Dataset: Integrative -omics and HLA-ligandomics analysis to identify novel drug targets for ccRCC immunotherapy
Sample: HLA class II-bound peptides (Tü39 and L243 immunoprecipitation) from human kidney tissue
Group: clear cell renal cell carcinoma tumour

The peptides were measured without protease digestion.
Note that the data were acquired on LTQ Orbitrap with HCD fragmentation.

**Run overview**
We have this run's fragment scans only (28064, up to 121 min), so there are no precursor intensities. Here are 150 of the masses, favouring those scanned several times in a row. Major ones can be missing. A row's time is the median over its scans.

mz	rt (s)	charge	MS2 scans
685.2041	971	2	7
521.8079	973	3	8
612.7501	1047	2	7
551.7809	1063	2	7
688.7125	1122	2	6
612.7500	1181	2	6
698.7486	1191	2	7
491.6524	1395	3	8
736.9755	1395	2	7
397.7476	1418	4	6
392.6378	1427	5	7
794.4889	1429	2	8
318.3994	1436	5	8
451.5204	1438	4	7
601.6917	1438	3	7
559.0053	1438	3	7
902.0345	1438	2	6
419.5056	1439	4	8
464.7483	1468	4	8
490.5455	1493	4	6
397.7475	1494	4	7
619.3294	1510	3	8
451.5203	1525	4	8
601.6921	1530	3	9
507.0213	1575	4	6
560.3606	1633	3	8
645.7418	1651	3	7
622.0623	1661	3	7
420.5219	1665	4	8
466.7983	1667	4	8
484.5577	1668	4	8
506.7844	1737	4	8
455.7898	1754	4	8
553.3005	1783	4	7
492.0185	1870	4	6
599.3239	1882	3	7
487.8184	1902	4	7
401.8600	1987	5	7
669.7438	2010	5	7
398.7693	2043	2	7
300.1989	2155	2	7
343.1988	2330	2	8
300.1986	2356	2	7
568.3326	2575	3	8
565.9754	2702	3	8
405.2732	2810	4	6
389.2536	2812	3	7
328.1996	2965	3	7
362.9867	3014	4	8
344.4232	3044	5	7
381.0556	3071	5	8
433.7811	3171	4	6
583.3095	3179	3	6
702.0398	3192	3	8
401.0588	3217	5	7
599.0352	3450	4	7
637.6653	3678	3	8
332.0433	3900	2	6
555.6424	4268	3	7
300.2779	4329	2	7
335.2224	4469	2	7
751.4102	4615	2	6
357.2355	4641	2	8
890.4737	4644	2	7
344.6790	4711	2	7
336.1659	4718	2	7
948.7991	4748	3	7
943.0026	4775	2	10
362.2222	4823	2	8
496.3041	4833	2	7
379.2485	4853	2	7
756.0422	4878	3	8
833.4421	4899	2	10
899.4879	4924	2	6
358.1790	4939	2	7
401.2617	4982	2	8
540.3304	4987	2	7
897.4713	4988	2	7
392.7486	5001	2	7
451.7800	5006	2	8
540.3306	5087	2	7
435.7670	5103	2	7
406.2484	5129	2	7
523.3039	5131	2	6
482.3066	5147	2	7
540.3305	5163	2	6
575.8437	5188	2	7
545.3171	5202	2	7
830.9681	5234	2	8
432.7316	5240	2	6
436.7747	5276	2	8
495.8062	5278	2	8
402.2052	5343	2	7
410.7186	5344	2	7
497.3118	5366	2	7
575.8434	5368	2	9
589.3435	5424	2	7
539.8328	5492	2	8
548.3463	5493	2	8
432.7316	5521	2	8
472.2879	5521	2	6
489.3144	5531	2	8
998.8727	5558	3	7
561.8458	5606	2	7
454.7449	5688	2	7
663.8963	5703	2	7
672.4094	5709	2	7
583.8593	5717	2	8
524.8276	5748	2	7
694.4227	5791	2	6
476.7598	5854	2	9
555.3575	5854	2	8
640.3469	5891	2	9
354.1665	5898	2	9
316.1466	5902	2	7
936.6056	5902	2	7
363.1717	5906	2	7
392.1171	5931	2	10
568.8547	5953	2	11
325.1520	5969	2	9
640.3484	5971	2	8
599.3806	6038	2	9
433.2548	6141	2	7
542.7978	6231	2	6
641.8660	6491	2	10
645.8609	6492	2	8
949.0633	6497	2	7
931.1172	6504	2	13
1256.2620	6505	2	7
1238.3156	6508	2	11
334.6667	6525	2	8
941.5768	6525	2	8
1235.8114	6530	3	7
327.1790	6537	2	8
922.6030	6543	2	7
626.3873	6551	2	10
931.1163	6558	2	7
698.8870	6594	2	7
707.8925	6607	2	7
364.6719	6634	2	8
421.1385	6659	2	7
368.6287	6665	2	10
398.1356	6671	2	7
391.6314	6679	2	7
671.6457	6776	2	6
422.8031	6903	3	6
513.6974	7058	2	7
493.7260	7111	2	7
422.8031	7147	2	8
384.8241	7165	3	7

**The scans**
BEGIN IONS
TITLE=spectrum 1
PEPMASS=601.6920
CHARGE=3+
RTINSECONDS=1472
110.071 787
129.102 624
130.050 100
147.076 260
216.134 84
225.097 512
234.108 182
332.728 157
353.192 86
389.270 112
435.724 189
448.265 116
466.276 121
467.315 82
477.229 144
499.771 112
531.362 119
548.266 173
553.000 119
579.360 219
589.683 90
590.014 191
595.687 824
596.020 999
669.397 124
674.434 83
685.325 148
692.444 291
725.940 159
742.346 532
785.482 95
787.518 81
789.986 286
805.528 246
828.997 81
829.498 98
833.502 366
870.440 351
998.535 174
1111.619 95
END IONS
Assignments:
147.076 y(1) +Q
234.108 y(2) +S
477.229 y(4) +KD
548.266 y(5) +A
685.325 y(6) +H
742.346 y(7) +G
870.440 y(8) +K
435.724 y(8)^2+
998.535 y(9) +K
499.771 y(9)^2+
1111.619 y(10) +I
669.397 y(12)^2+ +II
725.940 y(13)^2+ +I
789.986 y(14)^2+ +K
833.502 y(15)^2+ +S
225.097 b(2) +HS
353.192 b(3) +K
466.276 b(4) +I
579.360 b(5) +I
692.444 b(6) +I
805.528 b(7) +I
467.315 b(8)^2+ +K
531.362 b(9)^2+ +K
785.482 b(14)^2+
828.997 b(15)^2+ +S
130.050 y(1)-NH3
448.265 b(4)-H2O
674.434 b(6)-H2O
787.518 b(7)-H2O
595.687 parent-H2O^3+
596.020 parent-NH3^3+
216.134 int(SK)
110.071 imm. H
829.498 b(15)^2+ isotope
Top hit: HSKIIIIKKGHAKDSQ
Certainty: near certain
Protein: Insulin-like growth factor-binding protein 3 (IGFBP3, P17936)

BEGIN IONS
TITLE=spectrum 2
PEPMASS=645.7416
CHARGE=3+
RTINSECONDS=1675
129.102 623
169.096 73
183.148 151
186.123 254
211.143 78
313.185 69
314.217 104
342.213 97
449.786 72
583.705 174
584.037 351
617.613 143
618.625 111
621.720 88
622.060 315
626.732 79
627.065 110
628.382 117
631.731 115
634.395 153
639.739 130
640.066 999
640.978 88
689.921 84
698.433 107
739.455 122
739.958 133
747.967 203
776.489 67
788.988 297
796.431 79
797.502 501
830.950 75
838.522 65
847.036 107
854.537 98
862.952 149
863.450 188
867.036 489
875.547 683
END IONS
Assignments:
698.433 y(12)^2+
747.967 y(13)^2+ +V
797.502 y(14)^2+ +V
847.036 y(15)^2+ +V
875.547 y(16)^2+ +G
584.037 y(16)^3+
626.732 y(17)^3+ +K
186.123 b(2) +GK
342.213 b(4) +GV
689.921 y(12)-NH3^2+
739.455 y(13)-NH3^2+
788.988 y(14)-NH3^2+
838.522 y(15)-NH3^2+
867.036 y(16)-NH3^2+
169.096 b(2)-NH3
314.217 a(4)
639.739 parent-H2O^3+
640.066 parent-NH3^3+
627.065 y(17)^3+ isotope
739.958 y(13)-NH3^2+ isotope
Top hit: GKGVVVVIKRRSGQRKPA
Certainty: very likely
Protein: Large ribosomal subunit protein eL28 (RPL28, P46779)

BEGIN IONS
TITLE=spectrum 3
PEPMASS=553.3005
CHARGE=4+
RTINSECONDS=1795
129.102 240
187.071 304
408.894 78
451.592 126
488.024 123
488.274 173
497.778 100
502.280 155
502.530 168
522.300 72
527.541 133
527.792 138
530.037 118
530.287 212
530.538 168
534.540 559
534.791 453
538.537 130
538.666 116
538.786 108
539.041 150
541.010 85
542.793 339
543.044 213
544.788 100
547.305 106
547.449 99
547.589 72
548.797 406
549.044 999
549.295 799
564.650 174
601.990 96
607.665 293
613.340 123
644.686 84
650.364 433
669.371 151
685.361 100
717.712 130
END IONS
Assignments:
685.361 y(17)^3+
408.894 b(9)^3+
451.592 b(10)^3+ +K
564.650 b(13)^3+ +PLE
607.665 b(14)^3+ +E
650.364 b(15)^3+ +K
669.371 b(16)^3+ +G
187.071 y(2)-H2O
548.797 parent-H2O^4+
549.044 parent-NH3^4+
549.295 parent-NH3^4+ isotope
Top hit: RPPRERRFEKPLEEKGEG
Certainty: very likely
Protein: SERPINE1 mRNA-binding protein 1 (SERBP1, Q8NC51)

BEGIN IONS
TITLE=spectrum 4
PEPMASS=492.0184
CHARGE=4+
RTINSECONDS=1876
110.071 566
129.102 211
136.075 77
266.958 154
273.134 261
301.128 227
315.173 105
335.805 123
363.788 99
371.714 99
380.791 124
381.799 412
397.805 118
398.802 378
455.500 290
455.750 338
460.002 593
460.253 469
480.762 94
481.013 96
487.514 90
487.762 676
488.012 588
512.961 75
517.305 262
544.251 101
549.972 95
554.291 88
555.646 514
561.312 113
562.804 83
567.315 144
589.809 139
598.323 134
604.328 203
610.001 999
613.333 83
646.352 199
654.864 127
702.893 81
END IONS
Assignments:
562.804 y(9)^2+
598.323 y(10)^2+ +A
654.864 y(11)^2+ +L
517.305 y(13)^3+ +KI
555.646 y(14)^3+ +D
610.001 y(15)^3+ +Y
301.128 b(2) +HY
544.251 b(4) +DK
554.291 y(9)-NH3^2+
589.809 y(10)-NH3^2+
646.352 y(11)-NH3^2+
702.893 y(12)-NH3^2+
273.134 a(2)
487.514 parent-H2O^4+
487.762 parent-NH3^4+
110.071 imm. H
136.075 imm. Y
488.012 parent-NH3^4+ isotope
Top hit: HYDKILAHSRIRGRDQ
Certainty: very likely
Protein: Periostin (POSTN, Q15063)

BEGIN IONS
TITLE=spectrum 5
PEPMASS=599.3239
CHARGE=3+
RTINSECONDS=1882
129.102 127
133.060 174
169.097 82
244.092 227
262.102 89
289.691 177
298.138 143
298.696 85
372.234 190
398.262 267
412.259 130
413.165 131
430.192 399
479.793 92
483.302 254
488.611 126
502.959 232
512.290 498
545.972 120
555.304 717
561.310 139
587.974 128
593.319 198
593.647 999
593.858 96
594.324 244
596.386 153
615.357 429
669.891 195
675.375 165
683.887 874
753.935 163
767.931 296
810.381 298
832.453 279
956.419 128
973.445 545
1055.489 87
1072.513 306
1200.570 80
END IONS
Assignments:
133.060 y(1) +N
262.102 y(2) +E
430.192 y(4) +PA
810.381 y(7) +SRH
973.445 y(8) +Y
1072.513 y(9) +V
1200.570 y(10) +Q
483.302 b(4)
596.386 b(5) +I
298.696 b(5)^2+
412.259 b(7)^2+ +QV
615.357 b(10)^2+ +YSR
683.887 b(11)^2+ +H
767.931 b(13)^2+ +PA
832.453 b(14)^2+ +E
244.092 y(2)-H2O
413.165 y(4)-NH3
956.419 y(8)-NH3
1055.489 y(9)-NH3
289.691 b(5)-H2O^2+
675.375 b(11)-NH3^2+
593.319 parent-H2O^3+
593.647 parent-NH3^3+
169.097 int(PA)
298.138 int(PAE)
Top hit: RTPKIQVYSRHPAEN
Certainty: near certain
Protein: Beta-2-microglobulin (B2M, P61769)

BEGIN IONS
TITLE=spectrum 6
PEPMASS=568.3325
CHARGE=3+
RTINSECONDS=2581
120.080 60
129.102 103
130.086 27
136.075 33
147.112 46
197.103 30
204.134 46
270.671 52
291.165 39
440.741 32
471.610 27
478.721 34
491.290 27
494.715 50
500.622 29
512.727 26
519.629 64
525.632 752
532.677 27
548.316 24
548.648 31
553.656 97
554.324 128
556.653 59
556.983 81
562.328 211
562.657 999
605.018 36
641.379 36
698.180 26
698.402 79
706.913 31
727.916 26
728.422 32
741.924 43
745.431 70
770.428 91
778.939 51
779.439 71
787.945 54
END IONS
Assignments:
147.112 y(1) +K
204.134 y(2) +G
291.165 y(3) +S
745.431 y(14)^2+
270.671 b(5)^2+
706.913 b(13)^2+
778.939 b(15)^2+ +SG
129.102 y(1)-H2O
130.086 y(1)-NH3
197.103 b(2)-NH3
641.379 b(12)-NH3^2+
698.402 b(13)-NH3^2+
770.428 b(15)-NH3^2+
562.328 parent-H2O^3+
562.657 parent-NH3^3+
120.080 imm. F
779.439 b(15)^2+ isotope
Top hit: GRIGRLVTRAAFNSGK
Certainty: very likely
Protein: Glyceraldehyde-3-phosphate dehydrogenase (GAPDH, P04406)

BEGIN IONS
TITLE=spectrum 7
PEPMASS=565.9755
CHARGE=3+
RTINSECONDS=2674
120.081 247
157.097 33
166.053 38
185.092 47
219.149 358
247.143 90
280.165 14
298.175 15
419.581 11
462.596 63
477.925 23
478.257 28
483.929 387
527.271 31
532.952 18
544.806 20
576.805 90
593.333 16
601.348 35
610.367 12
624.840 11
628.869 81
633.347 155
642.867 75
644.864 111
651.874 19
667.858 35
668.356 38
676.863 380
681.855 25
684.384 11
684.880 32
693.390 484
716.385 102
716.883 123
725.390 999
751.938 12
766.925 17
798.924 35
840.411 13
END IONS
Assignments:
166.053 y(1) +M[Oxidation]
840.411 y(7)
527.271 y(9)^2+ +GR
576.805 y(10)^2+ +V
633.347 y(11)^2+ +I
676.863 y(12)^2+ +S
725.390 y(13)^2+ +P
483.929 y(13)^3+
798.924 y(14)^2+ +F
532.952 y(14)^3+
247.143 b(2) +VF
544.806 y(10)-CH4SO^2+
601.348 y(11)-CH4SO^2+
624.840 y(11)-NH3^2+
644.864 y(12)-CH4SO^2+
667.858 y(12)-H2O^2+
668.356 y(12)-NH3^2+
693.390 y(13)-CH4SO^2+
716.385 y(13)-H2O^2+
716.883 y(13)-NH3^2+
766.925 y(14)-CH4SO^2+
219.149 a(2)
157.097 int(VG)
185.092 int(PS)
280.165 int(PSI-H2O)
298.175 int(PSI)
610.367 int(PSIVGR)
120.081 imm. F
Top hit: VFPSIVGRPRHQGVM[Oxidation]
Certainty: near certain
Protein: Actin, cytoplasmic 2 (ACTG1, P63261) (or a close relative)

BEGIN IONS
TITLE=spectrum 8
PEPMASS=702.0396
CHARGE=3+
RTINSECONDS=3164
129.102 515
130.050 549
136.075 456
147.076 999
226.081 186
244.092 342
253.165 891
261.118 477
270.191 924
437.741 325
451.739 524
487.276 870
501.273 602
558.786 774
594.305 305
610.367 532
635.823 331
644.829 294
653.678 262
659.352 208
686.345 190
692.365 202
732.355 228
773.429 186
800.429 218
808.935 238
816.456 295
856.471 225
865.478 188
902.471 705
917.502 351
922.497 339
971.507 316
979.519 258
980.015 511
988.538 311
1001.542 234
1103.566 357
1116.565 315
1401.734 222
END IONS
Assignments:
147.076 y(1) +Q
261.118 y(2) +N
816.456 y(7)
917.502 y(8) +T
988.538 y(9) +A
1103.566 y(10) +D
270.191 b(2) +LR
610.367 b(5) +PKD
773.429 b(6) +Y
902.471 b(7) +E
451.739 b(7)^2+
1001.542 b(8) +V
501.273 b(8)^2+
1116.565 b(9) +D
558.786 b(9)^2+
594.305 b(10)^2+ +A
644.829 b(11)^2+ +T
1401.734 b(12) +L
808.935 b(14)^2+ +KS
865.478 b(15)^2+ +L
922.497 b(16)^2+ +N
979.519 b(17)^2+ +N
130.050 y(1)-NH3
244.092 y(2)-NH3
686.345 y(6)-NH3
971.507 y(9)-NH3
253.165 b(2)-NH3
635.823 b(11)-H2O^2+
692.365 b(12)-H2O^2+
856.471 b(15)-H2O^2+
732.355 int(PKDYEV)
136.075 imm. Y
980.015 b(17)^2+ isotope
Top hit: LRPKDYEVDATLKSLNNQ
Certainty: near certain
Protein: Collagen alpha-2(I) chain (COL1A2, P08123)

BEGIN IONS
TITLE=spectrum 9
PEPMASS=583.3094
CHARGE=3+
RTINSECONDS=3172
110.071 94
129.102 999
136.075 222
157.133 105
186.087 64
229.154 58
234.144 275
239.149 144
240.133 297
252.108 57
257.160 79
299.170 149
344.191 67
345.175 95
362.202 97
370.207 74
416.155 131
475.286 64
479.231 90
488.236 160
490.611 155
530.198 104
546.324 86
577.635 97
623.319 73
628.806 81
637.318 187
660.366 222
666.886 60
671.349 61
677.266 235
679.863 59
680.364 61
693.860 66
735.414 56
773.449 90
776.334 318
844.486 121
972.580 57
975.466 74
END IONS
Assignments:
234.144 y(2) +KS
362.202 y(3) +Q
475.286 y(4) +I
546.324 y(5) +A
660.366 y(6) +N
773.449 y(7) +I
844.486 y(8) +A
972.580 y(9) +K
666.886 y(12)^2+ +NFV
735.414 y(13)^2+ +H
490.611 y(13)^3+
416.155 b(3) +YDH
530.198 b(4) +N
677.266 b(5) +F
776.334 b(6) +V
975.466 b(8) +KA
488.236 b(8)^2+
637.318 b(11)^2+ +INA
693.860 b(12)^2+ +I
344.191 y(3)-H2O
345.175 y(3)-NH3
479.231 b(8)-H2O^2+
628.806 b(11)-NH3^2+
577.635 parent-NH3^3+
186.087 int(NA)
252.108 int(HN)
257.160 int(QK)
299.170 int(AIN)
370.207 int(AINA)
110.071 imm. H
136.075 imm. Y
Top hit: YDHNFVKAINAIQKS
Certainty: near certain
Protein: Dipeptidyl peptidase 1 (CTSC, P53634)

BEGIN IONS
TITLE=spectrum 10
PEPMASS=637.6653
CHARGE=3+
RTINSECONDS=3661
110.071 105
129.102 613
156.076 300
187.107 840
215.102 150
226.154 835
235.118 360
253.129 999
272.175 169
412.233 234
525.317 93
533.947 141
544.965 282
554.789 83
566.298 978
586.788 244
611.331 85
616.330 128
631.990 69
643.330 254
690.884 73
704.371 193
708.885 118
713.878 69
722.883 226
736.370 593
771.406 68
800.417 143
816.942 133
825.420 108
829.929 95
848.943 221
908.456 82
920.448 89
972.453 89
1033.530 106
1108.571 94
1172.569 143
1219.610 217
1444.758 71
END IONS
Assignments:
156.076 y(1) +H
253.129 y(2) +P
825.420 y(7)
972.453 y(8) +M[Oxidation]
1172.569 y(10) +SI
586.788 y(10)^2+
643.330 y(11)^2+ +I
736.370 y(12)^2+ +W
800.417 y(13)^2+ +K
533.947 y(13)^3+
848.943 y(14)^2+ +P
566.298 y(14)^3+
215.102 b(2) +DV
829.929 b(14)^2+
235.118 y(2)-H2O
908.456 y(8)-CH4SO
1108.571 y(10)-CH4SO
554.789 y(10)-CH4SO^2+
611.331 y(11)-CH4SO^2+
704.371 y(12)-CH4SO^2+
816.942 y(14)-CH4SO^2+
187.107 a(2)
616.330 parent-CH4SO^3+
631.990 parent-NH3^3+
226.154 int(PK)
412.233 int(PKW)
525.317 int(PKWI)
110.071 imm. H
Top hit: DVPKWISIM[Oxidation]TERSVPH
Certainty: near certain
Protein: Annexin A2 (ANXA2, P07355) (or a close relative)

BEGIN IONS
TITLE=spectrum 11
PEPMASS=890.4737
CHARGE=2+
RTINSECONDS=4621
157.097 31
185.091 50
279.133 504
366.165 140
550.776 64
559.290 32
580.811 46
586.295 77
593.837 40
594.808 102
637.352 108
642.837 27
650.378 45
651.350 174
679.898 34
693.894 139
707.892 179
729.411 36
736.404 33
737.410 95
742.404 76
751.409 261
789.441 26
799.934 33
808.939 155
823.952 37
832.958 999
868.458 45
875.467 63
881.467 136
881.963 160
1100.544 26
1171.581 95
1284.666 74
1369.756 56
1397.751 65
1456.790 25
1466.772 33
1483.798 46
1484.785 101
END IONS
Assignments:
279.133 y(2) +PY
366.165 y(3) +S
789.441 y(14)^2+
832.958 y(15)^2+ +S
559.290 b(10)^2+
594.808 b(11)^2+ +A
651.350 b(12)^2+ +L
707.892 b(13)^2+ +L
751.409 b(14)^2+ +S
799.934 b(15)^2+ +P
823.952 y(15)-H2O^2+
1100.544 b(10)-NH3
550.776 b(10)-NH3^2+
1171.581 b(11)-NH3
586.295 b(11)-NH3^2+
1284.666 b(12)-NH3
642.837 b(12)-NH3^2+
1397.751 b(13)-NH3
1483.798 b(14)-H2O
1484.785 b(14)-NH3
742.404 b(14)-H2O^2+
881.467 parent-H2O^2+
881.963 parent-NH3^2+
157.097 int(SP-CO)
185.091 int(SP)
Top hit: DSGPRRYTIAALLSPY
Certainty: near certain
Protein: Transthyretin (TTR, P02766)

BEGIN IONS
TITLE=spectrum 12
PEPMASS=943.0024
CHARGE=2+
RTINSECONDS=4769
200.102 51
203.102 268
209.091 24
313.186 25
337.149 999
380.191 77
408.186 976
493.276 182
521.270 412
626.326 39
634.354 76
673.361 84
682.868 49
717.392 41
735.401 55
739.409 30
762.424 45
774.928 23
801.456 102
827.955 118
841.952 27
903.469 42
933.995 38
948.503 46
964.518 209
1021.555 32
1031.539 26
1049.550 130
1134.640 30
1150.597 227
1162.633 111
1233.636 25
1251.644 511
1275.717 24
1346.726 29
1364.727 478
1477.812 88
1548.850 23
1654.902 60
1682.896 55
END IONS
Assignments:
203.102 y(2) +PS
673.361 y(7)
801.456 y(8) +K
964.518 y(9) +Y
1150.597 y(10) +W
1251.644 y(11) +T
626.326 y(11)^2+
1364.727 y(12) +I
682.868 y(12)^2+
1477.812 y(13) +I
739.409 y(13)^2+
1548.850 y(14) +A
774.928 y(14)^2+
209.091 b(2) +[Gln->pyro-Glu]-QP
337.149 b(3) +Q
408.186 b(4) +A
521.270 b(5) +I
634.354 b(6) +I
735.401 b(7) +T
1682.896 b(15)
841.952 b(15)^2+
1233.636 y(11)-H2O
1346.726 y(12)-H2O
717.392 b(7)-H2O
903.469 b(8)-H2O
380.191 a(4)
493.276 a(5)
1654.902 a(15)
933.995 parent-H2O^2+
200.102 int(QA)
313.186 int(QAI)
Top hit: [Gln->pyro-Glu]-QPQAIITWYKRGGSLPS
Certainty: near certain
Protein: Basement membrane-specific heparan sulfate proteoglycan core protein (HSPG2, P98160)

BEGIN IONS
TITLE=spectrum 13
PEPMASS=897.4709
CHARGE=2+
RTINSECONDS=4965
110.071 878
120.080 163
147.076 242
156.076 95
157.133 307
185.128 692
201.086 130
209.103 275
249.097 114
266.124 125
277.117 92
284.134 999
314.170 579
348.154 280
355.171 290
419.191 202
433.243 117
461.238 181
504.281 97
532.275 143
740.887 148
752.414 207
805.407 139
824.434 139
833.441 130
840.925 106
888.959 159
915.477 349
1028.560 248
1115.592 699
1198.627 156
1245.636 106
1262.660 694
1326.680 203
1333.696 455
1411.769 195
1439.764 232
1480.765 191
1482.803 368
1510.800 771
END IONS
Assignments:
147.076 y(1) +Q
284.134 y(2) +H
355.171 y(3) +A
752.414 y(6) +RQL
915.477 y(7) +Y
1028.560 y(8) +L
1115.592 y(9) +S
1262.660 y(10) +F
1333.696 y(11) +A
1480.765 y(12) +F
740.887 y(12)^2+
805.407 y(13)^2+ +E
840.925 y(14)^2+ +A
185.128 b(2) +LA
314.170 b(3) +E
461.238 b(4) +F
532.275 b(5) +A
1198.627 b(10)
1326.680 b(11) +Q
1439.764 b(12) +L
1510.800 b(13) +A
824.434 b(14)^2+ +H
266.124 y(2)-H2O
1245.636 y(10)-NH3
157.133 a(2)
433.243 a(4)
504.281 a(5)
1411.769 a(12)
1482.803 a(13)
888.959 parent-NH3^2+
201.086 int(AE)
209.103 int(AH)
277.117 int(EF)
348.154 int(AEF)
419.191 int(AEFA)
110.071 imm. H
120.080 imm. F
Top hit: LAEFAFSLYRQLAHQ
Certainty: near certain
Protein: Alpha-1-antitrypsin (SERPINA1, P01009)

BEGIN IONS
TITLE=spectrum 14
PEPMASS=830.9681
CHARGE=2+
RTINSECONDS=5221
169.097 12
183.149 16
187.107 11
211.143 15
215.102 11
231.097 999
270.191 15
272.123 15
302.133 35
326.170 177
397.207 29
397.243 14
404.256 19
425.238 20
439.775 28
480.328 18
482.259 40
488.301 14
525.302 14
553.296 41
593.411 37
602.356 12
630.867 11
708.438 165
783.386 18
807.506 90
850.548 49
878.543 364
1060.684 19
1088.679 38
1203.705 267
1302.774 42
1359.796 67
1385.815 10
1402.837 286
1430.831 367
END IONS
Assignments:
231.097 y(2) +PD
302.133 y(3) +A
783.386 y(8)
270.191 b(2) +RL
480.328 b(4) +PI
593.411 b(5) +I
708.438 b(6) +D
807.506 b(7) +V
878.543 b(8) +A
439.775 b(8)^2+
488.301 b(9)^2+ +P
1088.679 b(10) +L
1203.705 b(11) +D
602.356 b(11)^2+
1302.774 b(12) +V
1359.796 b(13) +G
1430.831 b(14) +A
850.548 a(8)
1060.684 a(10)
1402.837 a(14)
169.097 int(AP)
183.149 int(LP-CO)
187.107 int(DV-CO)
211.143 int(LP)
215.102 int(DV)
272.123 int(DVG)
326.170 int(PLD)
397.207 int(APLD)
425.238 int(PLDV)
482.259 int(PLDVG)
553.296 int(PLDVGA)
Top hit: RLPIIDVAPLDVGAPD
Certainty: near certain
Protein: Collagen alpha-1(I) chain (COL1A1, P02452)

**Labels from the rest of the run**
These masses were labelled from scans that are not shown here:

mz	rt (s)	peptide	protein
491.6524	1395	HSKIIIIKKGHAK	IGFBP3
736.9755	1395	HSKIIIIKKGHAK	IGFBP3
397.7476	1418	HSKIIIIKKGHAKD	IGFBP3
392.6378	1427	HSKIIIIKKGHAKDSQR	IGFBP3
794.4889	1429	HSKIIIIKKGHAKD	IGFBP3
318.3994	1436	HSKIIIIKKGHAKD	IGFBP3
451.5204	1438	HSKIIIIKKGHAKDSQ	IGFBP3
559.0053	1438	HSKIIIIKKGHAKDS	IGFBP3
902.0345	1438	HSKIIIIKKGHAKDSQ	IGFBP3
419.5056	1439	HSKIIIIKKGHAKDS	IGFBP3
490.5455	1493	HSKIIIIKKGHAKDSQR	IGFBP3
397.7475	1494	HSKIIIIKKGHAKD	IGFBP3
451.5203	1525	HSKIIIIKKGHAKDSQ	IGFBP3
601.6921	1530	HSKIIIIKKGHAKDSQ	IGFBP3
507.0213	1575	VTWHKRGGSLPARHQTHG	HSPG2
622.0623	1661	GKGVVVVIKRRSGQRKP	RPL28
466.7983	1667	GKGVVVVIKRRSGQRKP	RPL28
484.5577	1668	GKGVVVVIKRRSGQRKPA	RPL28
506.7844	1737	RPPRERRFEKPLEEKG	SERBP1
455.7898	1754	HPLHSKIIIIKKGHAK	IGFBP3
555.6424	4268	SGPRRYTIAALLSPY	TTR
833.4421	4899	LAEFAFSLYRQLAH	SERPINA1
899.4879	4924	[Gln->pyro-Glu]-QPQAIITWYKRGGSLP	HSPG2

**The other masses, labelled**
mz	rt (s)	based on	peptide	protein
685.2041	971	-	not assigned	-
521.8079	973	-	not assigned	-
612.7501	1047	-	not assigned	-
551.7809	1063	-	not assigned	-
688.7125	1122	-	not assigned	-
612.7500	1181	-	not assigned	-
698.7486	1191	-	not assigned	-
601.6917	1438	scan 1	HSKIIIIKKGHAKDSQ	IGFBP3
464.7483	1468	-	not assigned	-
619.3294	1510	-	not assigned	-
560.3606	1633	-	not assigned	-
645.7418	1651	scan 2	GKGVVVVIKRRSGQRKPA	RPL28
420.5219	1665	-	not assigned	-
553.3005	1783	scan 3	RPPRERRFEKPLEEKGEG	SERBP1
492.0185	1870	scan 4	HYDKILAHSRIRGRDQ	POSTN
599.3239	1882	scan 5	RTPKIQVYSRHPAEN	B2M
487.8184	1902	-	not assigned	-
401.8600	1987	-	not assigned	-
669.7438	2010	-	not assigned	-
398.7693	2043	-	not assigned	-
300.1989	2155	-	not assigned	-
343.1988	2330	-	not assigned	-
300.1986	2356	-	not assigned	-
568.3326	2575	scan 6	GRIGRLVTRAAFNSGK	GAPDH
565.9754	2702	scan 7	VFPSIVGRPRHQGVM[Oxidation]	ACTG1 (or a close relative)
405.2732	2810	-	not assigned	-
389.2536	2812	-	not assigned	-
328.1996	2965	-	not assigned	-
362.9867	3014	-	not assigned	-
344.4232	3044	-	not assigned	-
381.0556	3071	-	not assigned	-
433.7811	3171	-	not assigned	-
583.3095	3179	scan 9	YDHNFVKAINAIQKS	CTSC
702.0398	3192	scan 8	LRPKDYEVDATLKSLNNQ	COL1A2
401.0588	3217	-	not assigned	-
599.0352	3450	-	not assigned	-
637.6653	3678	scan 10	DVPKWISIM[Oxidation]TERSVPH	ANXA2 (or a close relative)
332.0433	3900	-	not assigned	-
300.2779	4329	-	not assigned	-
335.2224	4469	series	probably a PEG-type polymer or detergent, in a series 44.026 Da apart in neutral mass	-
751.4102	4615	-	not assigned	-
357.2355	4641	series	probably a PEG-type polymer or detergent, in a series 44.026 Da apart in neutral mass	-
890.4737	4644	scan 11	DSGPRRYTIAALLSPY	TTR
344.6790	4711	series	probably a PEG-type polymer or detergent, in a series 44.026 Da apart in neutral mass	-
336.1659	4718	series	probably a PEG-type polymer or detergent, in a series 44.026 Da apart in neutral mass	-
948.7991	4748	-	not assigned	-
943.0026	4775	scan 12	[Gln->pyro-Glu]-QPQAIITWYKRGGSLPS	HSPG2
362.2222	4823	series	probably a PEG-type polymer or detergent, in a series 44.026 Da apart in neutral mass	-
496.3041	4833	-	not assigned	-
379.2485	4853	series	probably a PEG-type polymer or detergent, in a series 44.026 Da apart in neutral mass	-
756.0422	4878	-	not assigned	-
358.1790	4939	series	probably a PEG-type polymer or detergent, in a series 44.026 Da apart in neutral mass	-
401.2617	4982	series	probably a PEG-type polymer or detergent, in a series 44.026 Da apart in neutral mass	-
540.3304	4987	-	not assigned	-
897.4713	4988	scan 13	LAEFAFSLYRQLAHQ	SERPINA1
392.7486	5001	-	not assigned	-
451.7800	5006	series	probably a PEG-type polymer or detergent, in a series 44.026 Da apart in neutral mass	-
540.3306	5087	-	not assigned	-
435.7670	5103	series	probably a PEG-type polymer or detergent, in a series 44.026 Da apart in neutral mass	-
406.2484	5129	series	probably a PEG-type polymer or detergent, in a series 44.026 Da apart in neutral mass	-
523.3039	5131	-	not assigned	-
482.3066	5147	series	probably a PEG-type polymer or detergent, in a series 44.026 Da apart in neutral mass	-
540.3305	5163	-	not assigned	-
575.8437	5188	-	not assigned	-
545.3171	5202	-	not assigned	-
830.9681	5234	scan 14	RLPIIDVAPLDVGAPD	COL1A1
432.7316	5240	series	probably a PEG-type polymer or detergent, in a series 44.026 Da apart in neutral mass	-
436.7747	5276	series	probably a PEG-type polymer or detergent, in a series 44.026 Da apart in neutral mass	-
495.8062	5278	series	probably a PEG-type polymer or detergent, in a series 44.026 Da apart in neutral mass	-
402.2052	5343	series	probably a PEG-type polymer or detergent, in a series 44.026 Da apart in neutral mass	-
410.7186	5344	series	probably a PEG-type polymer or detergent, in a series 44.026 Da apart in neutral mass	-
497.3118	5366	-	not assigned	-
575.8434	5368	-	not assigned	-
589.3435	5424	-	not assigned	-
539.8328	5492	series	probably a PEG-type polymer or detergent, in a series 44.026 Da apart in neutral mass	-
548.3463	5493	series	probably a PEG-type polymer or detergent, in a series 44.026 Da apart in neutral mass	-
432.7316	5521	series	probably a PEG-type polymer or detergent, in a series 44.026 Da apart in neutral mass	-
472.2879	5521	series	probably a PEG-type polymer or detergent, in a series 44.026 Da apart in neutral mass	-
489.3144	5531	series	probably a PEG-type polymer or detergent, in a series 44.026 Da apart in neutral mass	-
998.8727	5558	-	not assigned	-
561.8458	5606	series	probably a PEG-type polymer or detergent, in a series 44.026 Da apart in neutral mass	-
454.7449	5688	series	probably a PEG-type polymer or detergent, in a series 44.026 Da apart in neutral mass	-
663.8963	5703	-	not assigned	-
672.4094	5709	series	probably a PEG-type polymer or detergent, in a series 44.026 Da apart in neutral mass	-
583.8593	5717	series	probably a PEG-type polymer or detergent, in a series 44.026 Da apart in neutral mass	-
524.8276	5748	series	probably a PEG-type polymer or detergent, in a series 44.026 Da apart in neutral mass	-
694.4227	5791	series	probably a PEG-type polymer or detergent, in a series 44.026 Da apart in neutral mass	-
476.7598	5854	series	probably a PEG-type polymer or detergent, in a series 44.026 Da apart in neutral mass	-
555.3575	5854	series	probably a PEG-type polymer or detergent, in a series 44.026 Da apart in neutral mass	-
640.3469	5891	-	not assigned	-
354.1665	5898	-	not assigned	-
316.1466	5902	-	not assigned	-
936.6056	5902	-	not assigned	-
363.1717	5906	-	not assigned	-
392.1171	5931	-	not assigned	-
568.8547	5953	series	probably a PEG-type polymer or detergent, in a series 44.026 Da apart in neutral mass	-
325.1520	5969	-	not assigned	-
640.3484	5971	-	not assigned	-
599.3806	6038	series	probably a PEG-type polymer or detergent, in a series 44.026 Da apart in neutral mass	-
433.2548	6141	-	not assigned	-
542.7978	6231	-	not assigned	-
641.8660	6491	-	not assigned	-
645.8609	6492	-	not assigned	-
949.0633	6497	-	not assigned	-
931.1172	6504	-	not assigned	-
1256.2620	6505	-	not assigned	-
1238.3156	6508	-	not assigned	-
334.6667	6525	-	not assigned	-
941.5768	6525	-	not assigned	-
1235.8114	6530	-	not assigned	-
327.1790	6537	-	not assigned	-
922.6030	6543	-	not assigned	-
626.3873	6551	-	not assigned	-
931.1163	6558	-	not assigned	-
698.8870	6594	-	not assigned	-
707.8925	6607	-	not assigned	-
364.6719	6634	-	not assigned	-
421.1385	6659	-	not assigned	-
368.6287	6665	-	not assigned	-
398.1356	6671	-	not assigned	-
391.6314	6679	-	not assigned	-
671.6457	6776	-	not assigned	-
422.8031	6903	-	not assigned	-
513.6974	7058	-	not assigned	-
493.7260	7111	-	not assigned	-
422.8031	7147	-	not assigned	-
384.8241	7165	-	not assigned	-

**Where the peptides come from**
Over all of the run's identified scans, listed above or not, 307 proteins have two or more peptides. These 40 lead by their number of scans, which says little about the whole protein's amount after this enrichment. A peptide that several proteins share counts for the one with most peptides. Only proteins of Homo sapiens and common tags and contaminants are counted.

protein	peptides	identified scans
Insulin-like growth factor-binding protein 3 (IGFBP3, P17936)	22	260
Beta-2-microglobulin (B2M, P61769)	38	211
Basement membrane-specific heparan sulfate proteoglycan core protein (HSPG2, P98160)	69	161
Collagen alpha-2(I) chain (COL1A2, P08123)	31	147
Hemoglobin subunit alpha (HBA1, P69905)	42	117
Gelsolin (GSN, P06396)	44	106
Collagen alpha-1(I) chain (COL1A1, P02452)	31	89
Amyloid-beta precursor protein (APP, P05067)	10	85
Actin, cytoplasmic 2 (ACTG1, P63261) (or a close relative)	26	83
Plasminogen (PLG, P00747)	24	83
Elongation factor 1-alpha 1 (EEF1A1, P68104) (or a close relative)	37	81
Transthyretin (TTR, P02766)	26	74
Nidogen-1 (NID1, P14543)	26	73
Thymosin beta-4 (TMSB4X, P62328)	19	73
Alpha-1-antitrypsin (SERPINA1, P01009)	12	65
Annexin A2 (ANXA2, P07355)	12	58
Transmembrane glycoprotein NMB (GPNMB, Q14956)	9	58
Complement C3 (C3, P01024)	29	56
HLA class I histocompatibility antigen, C alpha chain (HLA-C, P10321)	28	54
Albumin (ALB, P02768)	24	54
Hemoglobin subunit beta (HBB, P68871)	17	49
HLA class I histocompatibility antigen, A alpha chain (HLA-A, P04439)	19	46
Glyceraldehyde-3-phosphate dehydrogenase (GAPDH, P04406)	11	46
Carboxypeptidase E (CPE, P16870)	14	44
Prothymosin alpha (PTMA, P06454)	16	42
Myosin light polypeptide 6 (MYL6, P60660)	7	40
Apolipoprotein A-II (APOA2, P02652)	15	38
Periostin (POSTN, Q15063)	8	37
Haptoglobin (HP, P00738) (or a close relative)	12	36
Vimentin (VIM, P08670)	16	35
Lysosomal-associated transmembrane protein 5 (LAPTM5, Q13571)	11	35
Cytosol aminopeptidase (LAP3, P28838)	9	35
Alpha-2-HS-glycoprotein (AHSG, P02765)	7	34
Laminin subunit alpha-4 (LAMA4, Q16363)	15	33
Large ribosomal subunit protein eL28 (RPL28, P46779)	4	31
Serum amyloid P-component (APCS, P02743)	12	30
Filamin-A (FLNA, P21333)	18	29
Immunoglobulin lambda constant 2 (IGLC2, P0DOY2) (or a close relative)	11	29
Probable serine carboxypeptidase CPVL (CPVL, Q9H3G5)	11	29
Fibronectin (FN1, P02751)	17	28